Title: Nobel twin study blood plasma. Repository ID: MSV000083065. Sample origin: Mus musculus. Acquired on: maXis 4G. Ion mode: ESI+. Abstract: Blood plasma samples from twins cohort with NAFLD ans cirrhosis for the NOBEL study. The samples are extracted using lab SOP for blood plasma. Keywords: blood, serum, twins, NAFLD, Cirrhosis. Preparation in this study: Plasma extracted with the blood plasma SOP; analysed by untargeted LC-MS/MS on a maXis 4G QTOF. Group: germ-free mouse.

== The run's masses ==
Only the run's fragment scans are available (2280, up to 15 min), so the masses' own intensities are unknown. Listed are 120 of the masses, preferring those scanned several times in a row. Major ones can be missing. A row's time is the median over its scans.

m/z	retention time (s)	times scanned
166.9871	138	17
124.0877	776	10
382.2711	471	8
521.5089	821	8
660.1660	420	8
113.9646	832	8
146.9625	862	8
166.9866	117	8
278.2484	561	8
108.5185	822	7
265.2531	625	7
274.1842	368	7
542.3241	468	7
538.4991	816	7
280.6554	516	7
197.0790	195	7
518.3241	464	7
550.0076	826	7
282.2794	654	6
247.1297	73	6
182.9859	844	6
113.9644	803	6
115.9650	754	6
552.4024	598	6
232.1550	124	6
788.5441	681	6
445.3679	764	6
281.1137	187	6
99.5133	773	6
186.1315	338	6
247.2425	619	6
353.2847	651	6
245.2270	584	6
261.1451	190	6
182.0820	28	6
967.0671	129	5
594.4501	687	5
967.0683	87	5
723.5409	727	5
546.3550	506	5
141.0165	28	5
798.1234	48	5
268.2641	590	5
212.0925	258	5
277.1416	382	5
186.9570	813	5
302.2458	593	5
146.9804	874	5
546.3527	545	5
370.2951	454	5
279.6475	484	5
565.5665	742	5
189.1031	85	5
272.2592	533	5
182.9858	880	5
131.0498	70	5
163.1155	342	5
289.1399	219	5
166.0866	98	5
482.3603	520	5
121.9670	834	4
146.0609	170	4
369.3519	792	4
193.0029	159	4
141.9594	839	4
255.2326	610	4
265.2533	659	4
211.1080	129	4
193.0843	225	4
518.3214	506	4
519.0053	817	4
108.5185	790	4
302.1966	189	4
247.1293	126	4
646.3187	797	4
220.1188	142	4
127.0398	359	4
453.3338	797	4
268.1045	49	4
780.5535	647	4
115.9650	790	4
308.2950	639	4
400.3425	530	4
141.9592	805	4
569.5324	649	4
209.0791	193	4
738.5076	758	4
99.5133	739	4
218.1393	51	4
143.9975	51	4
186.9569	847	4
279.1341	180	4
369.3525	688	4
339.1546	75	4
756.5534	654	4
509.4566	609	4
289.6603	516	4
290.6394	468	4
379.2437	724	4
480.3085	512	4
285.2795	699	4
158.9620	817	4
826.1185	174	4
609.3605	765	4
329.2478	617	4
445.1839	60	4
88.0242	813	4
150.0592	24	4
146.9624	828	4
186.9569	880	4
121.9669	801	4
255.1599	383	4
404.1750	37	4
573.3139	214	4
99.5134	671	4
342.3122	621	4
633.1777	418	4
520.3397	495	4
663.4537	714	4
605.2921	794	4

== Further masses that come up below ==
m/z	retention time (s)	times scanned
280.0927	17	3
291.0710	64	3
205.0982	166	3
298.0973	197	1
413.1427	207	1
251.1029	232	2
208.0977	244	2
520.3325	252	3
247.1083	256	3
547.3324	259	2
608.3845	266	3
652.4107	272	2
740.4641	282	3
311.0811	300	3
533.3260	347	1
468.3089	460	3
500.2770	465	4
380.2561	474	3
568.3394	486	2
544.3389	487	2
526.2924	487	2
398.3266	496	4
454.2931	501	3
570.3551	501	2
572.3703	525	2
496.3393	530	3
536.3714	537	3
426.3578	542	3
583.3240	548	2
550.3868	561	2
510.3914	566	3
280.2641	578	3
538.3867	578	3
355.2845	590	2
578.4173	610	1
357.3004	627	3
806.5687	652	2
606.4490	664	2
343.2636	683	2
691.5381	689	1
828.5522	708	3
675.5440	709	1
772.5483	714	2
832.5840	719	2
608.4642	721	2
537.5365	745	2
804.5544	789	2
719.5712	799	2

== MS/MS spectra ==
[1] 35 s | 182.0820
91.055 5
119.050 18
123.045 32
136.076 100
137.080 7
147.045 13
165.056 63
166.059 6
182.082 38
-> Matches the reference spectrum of Tyrosine. Formula C9H11NO3, ion [M+H]+, structure NC(Cc1ccc(O)cc1)C(=O)O. Stereochemistry is not determined. Class: Organic acids and derivatives > Carboxylic acids and derivatives.

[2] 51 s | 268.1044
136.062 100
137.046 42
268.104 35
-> Neutral losses: C5H8O4 to 136.062. [M+H]+ of C10H13N5O4, probably Adenosine, Nc1ncnc2c1ncn2C1OC(CO)C(O)C1O. Class: Purine nucleosides.
Chance of each structure for C10H13N5O4 [M+H]+:
- Adenosine, Nc1ncnc2c1ncn2C1OC(CO)C(O)C1O (84%)
- none of these (16%)

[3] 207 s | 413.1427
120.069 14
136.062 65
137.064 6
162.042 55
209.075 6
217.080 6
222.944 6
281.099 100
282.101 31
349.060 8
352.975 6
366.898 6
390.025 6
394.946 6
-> [M+H]+ of C15H20N6O8; best candidate, uncertain: N6-Threonylcarbamoyladenosine, CC(O)C(NC(=O)Nc1ncnc2c1ncn2C1OC(CO)C(O)C1O)C(=O)O. Class: Purine nucleosides.
Chance of each structure for C15H20N6O8 [M+H]+:
- N6-Threonylcarbamoyladenosine, CC(O)C(NC(=O)Nc1ncnc2c1ncn2C1OC(CO)C(O)C1O)C(=O)O (51%)
- none of these (49%)

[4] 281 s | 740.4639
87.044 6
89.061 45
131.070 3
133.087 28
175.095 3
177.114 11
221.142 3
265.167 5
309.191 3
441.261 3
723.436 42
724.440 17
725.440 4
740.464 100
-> [M+NH4]+ of C32H66O17, probably HO-PEG16-OH, OCCOCCOCCOCCOCCOCCOCCOCCOCCOCCOCCOCCOCCOCCOCCOCCO. This scan alone may not settle the call.
Chance of each structure for C32H66O17 [M+NH4]+:
- HO-PEG16-OH, OCCOCCOCCOCCOCCOCCOCCOCCOCCOCCOCCOCCOCCOCCOCCOCCO (77%)
- none of these (23%)

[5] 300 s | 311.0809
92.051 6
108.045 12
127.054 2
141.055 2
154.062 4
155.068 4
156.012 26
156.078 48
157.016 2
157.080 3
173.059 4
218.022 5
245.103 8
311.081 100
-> [M+H]+ of C12H14N4O4S, probably Sulfadimethoxine, COc1cc(NS(=O)(=O)c2ccc(N)cc2)nc(OC)n1. Class: Benzene and substituted derivatives.
Chance of each structure for C12H14N4O4S [M+H]+:
- Sulfadimethoxine, COc1cc(NS(=O)(=O)c2ccc(N)cc2)nc(OC)n1 (79%)
- sulphamoprine, COc1cc(OC)nc(NS(=O)(=O)c2ccc(N)cc2)n1 (9%)
- Sulfadoxine, COc1ncnc(NS(=O)(=O)c2ccc(N)cc2)c1OC (5%)
- none of these (7%)

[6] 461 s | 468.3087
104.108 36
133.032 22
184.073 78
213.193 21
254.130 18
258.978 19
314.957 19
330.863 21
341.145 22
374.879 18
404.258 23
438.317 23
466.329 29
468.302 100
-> Level 3: LPC 14:0 | C22H46NO7P | [M+H]+.

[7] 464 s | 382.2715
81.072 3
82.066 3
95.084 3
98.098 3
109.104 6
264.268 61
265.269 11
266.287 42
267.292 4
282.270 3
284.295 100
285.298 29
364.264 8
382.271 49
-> Neutral losses: H3PO4 to 284.295. Assigned ions: 364.264 C18H39NO4P+, 284.295 C18H38NO+. Lipid SPBP 18:0;O2 (C18H40NO5P, [M+H]+); chains and positions are not fixed.

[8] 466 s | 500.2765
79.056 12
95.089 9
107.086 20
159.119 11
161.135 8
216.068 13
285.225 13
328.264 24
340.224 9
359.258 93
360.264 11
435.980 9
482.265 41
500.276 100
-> Fragments are those of a lysophosphatidylethanolamine. Mass fits LPE 20:5, C25H42NO7P, as [M+H]+.

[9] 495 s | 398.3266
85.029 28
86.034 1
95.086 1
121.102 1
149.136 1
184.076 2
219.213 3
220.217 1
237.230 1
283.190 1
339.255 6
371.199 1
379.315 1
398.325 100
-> Assigned product ions: 339.255 C20H35O4+, 219.213 C16H27+, 85.029 C4H5O2+. [M+H]+ of CAR 16:1, C23H43NO4 (rule-based lipid annotation). The chain is known only by its carbons and double bonds.

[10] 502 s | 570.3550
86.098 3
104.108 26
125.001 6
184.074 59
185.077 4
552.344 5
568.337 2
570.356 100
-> Level 3: LPC 22:5 | C30H52NO7P | [M+H]+. Double-bond position and branching are not determined.

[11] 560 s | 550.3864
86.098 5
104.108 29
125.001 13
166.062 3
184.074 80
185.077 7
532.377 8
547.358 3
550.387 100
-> [M+H]+ of LPC 20:1, C28H56NO7P (rule-based lipid annotation).

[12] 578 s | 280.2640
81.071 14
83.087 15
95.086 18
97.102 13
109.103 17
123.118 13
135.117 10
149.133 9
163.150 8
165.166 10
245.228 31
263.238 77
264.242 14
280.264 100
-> Neutral losses: NH3 to 263.238, H2O + NH3 to 245.228. Likely the lipid FA 18:2 amide (C18H33NO, [M+H]+).

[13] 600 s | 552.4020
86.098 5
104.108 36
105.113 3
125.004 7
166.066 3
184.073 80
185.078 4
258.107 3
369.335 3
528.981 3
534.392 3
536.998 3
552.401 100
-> lysophosphatidylcholine; LPC 20:0; C28H58NO7P; [M+H]+.

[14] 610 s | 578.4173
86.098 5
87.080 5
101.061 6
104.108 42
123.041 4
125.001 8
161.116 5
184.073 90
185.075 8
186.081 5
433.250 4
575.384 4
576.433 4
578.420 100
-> Level 3: LPC 22:1 | C30H60NO7P | [M+H]+. The chain is known only by its carbons and double bonds.

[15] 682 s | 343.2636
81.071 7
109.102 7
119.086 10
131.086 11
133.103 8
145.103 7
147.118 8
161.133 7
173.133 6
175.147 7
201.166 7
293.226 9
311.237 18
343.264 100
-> Peaks explained: 311.237 C22H31O+, 147.118 C11H15+, 145.103 C11H13+, 133.103 C10H13+, 131.086 C10H11+, 119.086 C9H11+. Tentatively the lipid FA 22:6 methyl ester (C23H34O2, [M+H]+).

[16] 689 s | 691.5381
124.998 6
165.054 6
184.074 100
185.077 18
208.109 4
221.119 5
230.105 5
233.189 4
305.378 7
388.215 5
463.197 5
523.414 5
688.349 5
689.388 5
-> Fragment formulas: 221.119 C13H17O3+, 184.074 C5H15NO4P+, 124.998 C4HN2O3+. Likely the lipid SM 32:1;O3 (C37H75N2O7P, [M+H]+).

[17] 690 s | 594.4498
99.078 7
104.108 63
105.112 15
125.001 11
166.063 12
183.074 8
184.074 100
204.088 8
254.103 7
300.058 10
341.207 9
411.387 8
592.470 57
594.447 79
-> Peaks explained: 184.074 C5H15NO4P+, 166.063 C5H13NO3P+, 104.108 C5H14NO+. Lipid: LPC 23:0 (C31H64NO7P, [M+H]+). The spectrum gives chain length, not branching or attachment site.

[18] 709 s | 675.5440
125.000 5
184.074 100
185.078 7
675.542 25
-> sphingomyelin; SM 32:1;O2; C37H75N2O6P; [M+H]+. Only the total of carbons and double bonds is known.

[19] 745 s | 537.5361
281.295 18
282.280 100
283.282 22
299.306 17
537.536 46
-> Tentatively N-[2-(hexadecanoylamino)ethyl]hexadecanamide, CCCCCCCCCCCCCCCC(=O)NCCNC(=O)CCCCCCCCCCCCCCC or a related isomer (C34H68N2O2, [M+H]+). Class: Fatty Acyls.

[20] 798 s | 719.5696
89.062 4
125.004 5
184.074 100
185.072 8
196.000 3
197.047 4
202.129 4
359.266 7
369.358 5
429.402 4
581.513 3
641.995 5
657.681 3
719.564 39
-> Likely the lipid SM 34:1;O3 (C39H79N2O7P, [M+H]+).

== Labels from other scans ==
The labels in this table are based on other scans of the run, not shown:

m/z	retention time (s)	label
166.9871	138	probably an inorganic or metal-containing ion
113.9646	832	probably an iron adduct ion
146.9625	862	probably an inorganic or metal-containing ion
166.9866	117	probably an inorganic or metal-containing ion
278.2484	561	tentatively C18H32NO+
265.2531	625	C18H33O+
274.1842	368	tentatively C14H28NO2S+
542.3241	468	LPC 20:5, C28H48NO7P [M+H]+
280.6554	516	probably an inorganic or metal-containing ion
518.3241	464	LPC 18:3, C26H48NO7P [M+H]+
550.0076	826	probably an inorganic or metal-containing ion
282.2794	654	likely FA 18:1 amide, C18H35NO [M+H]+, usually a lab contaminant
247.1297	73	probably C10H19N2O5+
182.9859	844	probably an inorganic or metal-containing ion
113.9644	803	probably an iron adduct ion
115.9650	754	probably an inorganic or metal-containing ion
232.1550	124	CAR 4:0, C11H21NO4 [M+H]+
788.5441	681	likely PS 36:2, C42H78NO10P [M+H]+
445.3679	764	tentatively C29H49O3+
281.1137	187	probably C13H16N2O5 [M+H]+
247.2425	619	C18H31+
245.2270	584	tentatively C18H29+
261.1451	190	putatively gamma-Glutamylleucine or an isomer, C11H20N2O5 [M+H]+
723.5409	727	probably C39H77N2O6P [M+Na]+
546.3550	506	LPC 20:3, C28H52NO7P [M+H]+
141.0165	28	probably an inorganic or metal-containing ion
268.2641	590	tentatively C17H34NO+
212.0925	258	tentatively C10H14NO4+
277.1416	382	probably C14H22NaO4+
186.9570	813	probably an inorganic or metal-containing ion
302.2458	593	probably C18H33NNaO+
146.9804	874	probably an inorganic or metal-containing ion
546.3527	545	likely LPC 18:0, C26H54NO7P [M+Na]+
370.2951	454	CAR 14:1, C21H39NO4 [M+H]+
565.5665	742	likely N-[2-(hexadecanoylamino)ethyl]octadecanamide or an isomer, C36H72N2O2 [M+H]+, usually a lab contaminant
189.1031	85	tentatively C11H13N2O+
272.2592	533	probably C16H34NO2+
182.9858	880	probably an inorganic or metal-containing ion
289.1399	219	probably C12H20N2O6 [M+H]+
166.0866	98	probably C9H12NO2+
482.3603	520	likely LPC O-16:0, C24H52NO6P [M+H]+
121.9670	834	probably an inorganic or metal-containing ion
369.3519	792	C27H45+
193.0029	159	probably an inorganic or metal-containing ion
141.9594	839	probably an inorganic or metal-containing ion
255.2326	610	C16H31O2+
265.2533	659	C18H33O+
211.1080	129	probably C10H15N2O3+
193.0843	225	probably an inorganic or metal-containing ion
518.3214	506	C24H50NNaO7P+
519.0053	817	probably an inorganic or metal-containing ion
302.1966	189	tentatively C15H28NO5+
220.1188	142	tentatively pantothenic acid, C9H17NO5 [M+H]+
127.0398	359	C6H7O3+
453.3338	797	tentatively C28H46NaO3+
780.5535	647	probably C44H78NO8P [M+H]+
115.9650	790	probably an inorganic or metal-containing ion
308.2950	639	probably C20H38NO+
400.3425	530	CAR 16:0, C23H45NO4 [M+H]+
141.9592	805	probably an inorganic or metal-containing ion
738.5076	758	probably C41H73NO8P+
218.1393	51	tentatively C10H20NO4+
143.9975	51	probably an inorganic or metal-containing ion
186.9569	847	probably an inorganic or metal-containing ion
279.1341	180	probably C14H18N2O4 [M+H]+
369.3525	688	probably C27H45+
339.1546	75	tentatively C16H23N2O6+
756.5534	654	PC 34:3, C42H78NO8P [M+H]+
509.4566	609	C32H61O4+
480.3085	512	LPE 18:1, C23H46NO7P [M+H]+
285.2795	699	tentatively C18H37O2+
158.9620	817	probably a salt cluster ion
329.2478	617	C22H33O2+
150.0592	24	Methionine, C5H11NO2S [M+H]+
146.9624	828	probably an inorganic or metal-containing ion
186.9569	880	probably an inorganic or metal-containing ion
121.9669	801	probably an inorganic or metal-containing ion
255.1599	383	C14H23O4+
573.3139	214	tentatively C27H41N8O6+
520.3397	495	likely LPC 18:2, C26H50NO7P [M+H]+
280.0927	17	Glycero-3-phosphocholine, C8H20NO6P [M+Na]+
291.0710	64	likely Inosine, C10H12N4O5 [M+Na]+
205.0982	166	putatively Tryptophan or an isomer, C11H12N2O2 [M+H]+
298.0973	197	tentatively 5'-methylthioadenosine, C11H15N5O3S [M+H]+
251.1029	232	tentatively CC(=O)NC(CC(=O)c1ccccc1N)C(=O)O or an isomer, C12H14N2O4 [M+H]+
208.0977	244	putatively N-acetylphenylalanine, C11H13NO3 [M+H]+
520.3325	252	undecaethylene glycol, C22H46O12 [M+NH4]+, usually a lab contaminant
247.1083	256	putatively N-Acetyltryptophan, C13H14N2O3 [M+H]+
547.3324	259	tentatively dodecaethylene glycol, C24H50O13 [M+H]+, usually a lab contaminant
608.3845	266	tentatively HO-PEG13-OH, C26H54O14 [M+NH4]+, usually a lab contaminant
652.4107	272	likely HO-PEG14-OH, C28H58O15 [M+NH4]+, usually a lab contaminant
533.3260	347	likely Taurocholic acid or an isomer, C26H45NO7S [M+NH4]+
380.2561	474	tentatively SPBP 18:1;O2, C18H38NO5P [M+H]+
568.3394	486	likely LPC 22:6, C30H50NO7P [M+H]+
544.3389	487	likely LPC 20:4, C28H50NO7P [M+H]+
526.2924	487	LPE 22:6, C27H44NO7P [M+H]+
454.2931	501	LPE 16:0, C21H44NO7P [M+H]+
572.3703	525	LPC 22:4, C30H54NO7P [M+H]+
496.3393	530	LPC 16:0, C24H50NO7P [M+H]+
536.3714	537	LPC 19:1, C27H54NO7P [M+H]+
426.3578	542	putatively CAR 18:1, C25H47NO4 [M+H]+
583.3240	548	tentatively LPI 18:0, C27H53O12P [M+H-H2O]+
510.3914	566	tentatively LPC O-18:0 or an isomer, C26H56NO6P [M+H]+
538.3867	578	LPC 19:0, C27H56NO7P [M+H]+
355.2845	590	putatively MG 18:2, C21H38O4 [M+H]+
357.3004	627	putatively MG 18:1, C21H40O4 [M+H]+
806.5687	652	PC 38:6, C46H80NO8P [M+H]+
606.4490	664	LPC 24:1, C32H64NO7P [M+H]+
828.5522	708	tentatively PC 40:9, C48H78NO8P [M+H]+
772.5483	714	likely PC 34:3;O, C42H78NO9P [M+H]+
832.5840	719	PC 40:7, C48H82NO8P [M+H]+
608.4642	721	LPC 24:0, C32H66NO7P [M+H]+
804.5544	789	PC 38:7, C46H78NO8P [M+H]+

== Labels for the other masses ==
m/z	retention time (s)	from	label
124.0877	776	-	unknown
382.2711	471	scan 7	likely SPBP 18:0;O2, C18H40NO5P [M+H]+
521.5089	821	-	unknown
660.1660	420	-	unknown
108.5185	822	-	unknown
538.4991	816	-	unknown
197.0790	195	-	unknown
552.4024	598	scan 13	LPC 20:0, C28H58NO7P [M+H]+
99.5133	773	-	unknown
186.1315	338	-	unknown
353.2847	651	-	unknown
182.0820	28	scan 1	putatively Tyrosine, C9H11NO3 [M+H]+
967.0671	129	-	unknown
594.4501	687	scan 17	LPC 23:0, C31H64NO7P [M+H]+
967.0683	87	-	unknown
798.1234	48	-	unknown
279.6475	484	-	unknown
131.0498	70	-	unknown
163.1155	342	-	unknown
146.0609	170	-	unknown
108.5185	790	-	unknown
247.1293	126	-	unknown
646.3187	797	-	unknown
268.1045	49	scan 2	likely Adenosine, C10H13N5O4 [M+H]+
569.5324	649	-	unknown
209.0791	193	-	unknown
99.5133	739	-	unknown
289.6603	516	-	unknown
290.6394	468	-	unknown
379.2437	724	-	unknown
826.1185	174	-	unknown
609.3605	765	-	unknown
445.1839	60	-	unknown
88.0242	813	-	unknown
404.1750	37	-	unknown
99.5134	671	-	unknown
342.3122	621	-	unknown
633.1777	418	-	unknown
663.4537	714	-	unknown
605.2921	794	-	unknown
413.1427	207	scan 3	tentatively N6-Threonylcarbamoyladenosine, C15H20N6O8 [M+H]+
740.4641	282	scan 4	likely HO-PEG16-OH, C32H66O17 [M+NH4]+, usually a lab contaminant
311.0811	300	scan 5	likely Sulfadimethoxine, C12H14N4O4S [M+H]+, often an added standard
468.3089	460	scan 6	LPC 14:0, C22H46NO7P [M+H]+
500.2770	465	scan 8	LPE 20:5, C25H42NO7P [M+H]+
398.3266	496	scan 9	CAR 16:1, C23H43NO4 [M+H]+
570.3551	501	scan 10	LPC 22:5, C30H52NO7P [M+H]+
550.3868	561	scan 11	LPC 20:1, C28H56NO7P [M+H]+
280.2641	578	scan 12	likely FA 18:2 amide, C18H33NO [M+H]+
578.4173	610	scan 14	LPC 22:1, C30H60NO7P [M+H]+
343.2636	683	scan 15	tentatively FA 22:6 methyl ester, C23H34O2 [M+H]+
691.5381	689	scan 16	likely SM 32:1;O3, C37H75N2O7P [M+H]+
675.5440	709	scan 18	SM 32:1;O2, C37H75N2O6P [M+H]+
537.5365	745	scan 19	tentatively N-[2-(hexadecanoylamino)ethyl]hexadecanamide or an isomer, C34H68N2O2 [M+H]+, usually a lab contaminant
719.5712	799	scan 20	likely SM 34:1;O3, C39H79N2O7P [M+H]+

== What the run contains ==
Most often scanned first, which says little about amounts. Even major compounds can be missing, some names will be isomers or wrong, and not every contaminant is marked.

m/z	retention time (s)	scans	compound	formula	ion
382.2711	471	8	likely SPBP 18:0;O2	C18H40NO5P	[M+H]+
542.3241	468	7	LPC 20:5	C28H48NO7P	[M+H]+
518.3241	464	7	LPC 18:3	C26H48NO7P	[M+H]+
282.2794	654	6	likely FA 18:1 amide, usually a lab contaminant	C18H35NO	[M+H]+
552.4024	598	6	LPC 20:0	C28H58NO7P	[M+H]+
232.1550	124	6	CAR 4:0	C11H21NO4	[M+H]+
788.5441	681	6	likely PS 36:2	C42H78NO10P	[M+H]+
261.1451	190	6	putatively gamma-Glutamylleucine or an isomer	C11H20N2O5	[M+H]+
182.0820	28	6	putatively Tyrosine	C9H11NO3	[M+H]+
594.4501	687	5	LPC 23:0	C31H64NO7P	[M+H]+
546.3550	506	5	LPC 20:3	C28H52NO7P	[M+H]+
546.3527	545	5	likely LPC 18:0	C26H54NO7P	[M+Na]+
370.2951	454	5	CAR 14:1	C21H39NO4	[M+H]+
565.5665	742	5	likely N-[2-(hexadecanoylamino)ethyl]octadecanamide or an isomer, usually a lab contaminant	C36H72N2O2	[M+H]+
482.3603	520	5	likely LPC O-16:0	C24H52NO6P	[M+H]+
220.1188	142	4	tentatively pantothenic acid	C9H17NO5	[M+H]+
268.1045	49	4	likely Adenosine	C10H13N5O4	[M+H]+
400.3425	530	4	CAR 16:0	C23H45NO4	[M+H]+
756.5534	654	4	PC 34:3	C42H78NO8P	[M+H]+
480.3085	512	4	LPE 18:1	C23H46NO7P	[M+H]+
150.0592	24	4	Methionine	C5H11NO2S	[M+H]+
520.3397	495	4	likely LPC 18:2	C26H50NO7P	[M+H]+
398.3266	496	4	CAR 16:1	C23H43NO4	[M+H]+
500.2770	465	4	LPE 20:5	C25H42NO7P	[M+H]+
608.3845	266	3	tentatively HO-PEG13-OH, usually a lab contaminant	C26H54O14	[M+NH4]+
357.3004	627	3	putatively MG 18:1	C21H40O4	[M+H]+
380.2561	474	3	tentatively SPBP 18:1;O2	C18H38NO5P	[M+H]+
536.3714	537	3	LPC 19:1	C27H54NO7P	[M+H]+
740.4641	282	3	likely HO-PEG16-OH, usually a lab contaminant	C32H66O17	[M+NH4]+
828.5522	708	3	tentatively PC 40:9	C48H78NO8P	[M+H]+
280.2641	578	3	likely FA 18:2 amide	C18H33NO	[M+H]+
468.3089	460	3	LPC 14:0	C22H46NO7P	[M+H]+
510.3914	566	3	tentatively LPC O-18:0 or an isomer	C26H56NO6P	[M+H]+
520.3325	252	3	undecaethylene glycol, usually a lab contaminant	C22H46O12	[M+NH4]+
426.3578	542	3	putatively CAR 18:1	C25H47NO4	[M+H]+
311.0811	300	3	likely Sulfadimethoxine, often an added standard	C12H14N4O4S	[M+H]+
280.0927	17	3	Glycero-3-phosphocholine	C8H20NO6P	[M+Na]+
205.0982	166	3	putatively Tryptophan or an isomer	C11H12N2O2	[M+H]+
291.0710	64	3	likely Inosine	C10H12N4O5	[M+Na]+
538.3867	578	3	LPC 19:0	C27H56NO7P	[M+H]+
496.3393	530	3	LPC 16:0	C24H50NO7P	[M+H]+
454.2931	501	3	LPE 16:0	C21H44NO7P	[M+H]+
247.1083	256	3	putatively N-Acetyltryptophan	C13H14N2O3	[M+H]+
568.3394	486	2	likely LPC 22:6	C30H50NO7P	[M+H]+
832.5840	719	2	PC 40:7	C48H82NO8P	[M+H]+
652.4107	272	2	likely HO-PEG14-OH, usually a lab contaminant	C28H58O15	[M+NH4]+
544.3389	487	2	likely LPC 20:4	C28H50NO7P	[M+H]+
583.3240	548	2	tentatively LPI 18:0	C27H53O12P	[M+H-H2O]+
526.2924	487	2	LPE 22:6	C27H44NO7P	[M+H]+
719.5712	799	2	likely SM 34:1;O3	C39H79N2O7P	[M+H]+
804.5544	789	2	PC 38:7	C46H78NO8P	[M+H]+
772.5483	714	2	likely PC 34:3;O	C42H78NO9P	[M+H]+
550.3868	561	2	LPC 20:1	C28H56NO7P	[M+H]+
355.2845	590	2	putatively MG 18:2	C21H38O4	[M+H]+
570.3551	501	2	LPC 22:5	C30H52NO7P	[M+H]+
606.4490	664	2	LPC 24:1	C32H64NO7P	[M+H]+
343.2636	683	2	tentatively FA 22:6 methyl ester	C23H34O2	[M+H]+
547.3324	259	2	tentatively dodecaethylene glycol, usually a lab contaminant	C24H50O13	[M+H]+
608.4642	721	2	LPC 24:0	C32H66NO7P	[M+H]+
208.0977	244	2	putatively N-acetylphenylalanine	C11H13NO3	[M+H]+
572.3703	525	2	LPC 22:4	C30H54NO7P	[M+H]+
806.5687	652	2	PC 38:6	C46H80NO8P	[M+H]+
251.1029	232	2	tentatively CC(=O)NC(CC(=O)c1ccccc1N)C(=O)O or an isomer	C12H14N2O4	[M+H]+
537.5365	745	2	tentatively N-[2-(hexadecanoylamino)ethyl]hexadecanamide or an isomer, usually a lab contaminant	C34H68N2O2	[M+H]+
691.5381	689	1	likely SM 32:1;O3	C37H75N2O7P	[M+H]+
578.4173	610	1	LPC 22:1	C30H60NO7P	[M+H]+
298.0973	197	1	tentatively 5'-methylthioadenosine	C11H15N5O3S	[M+H]+
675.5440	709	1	SM 32:1;O2	C37H75N2O6P	[M+H]+
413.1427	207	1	tentatively N6-Threonylcarbamoyladenosine	C15H20N6O8	[M+H]+
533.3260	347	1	likely Taurocholic acid or an isomer	C26H45NO7S	[M+NH4]+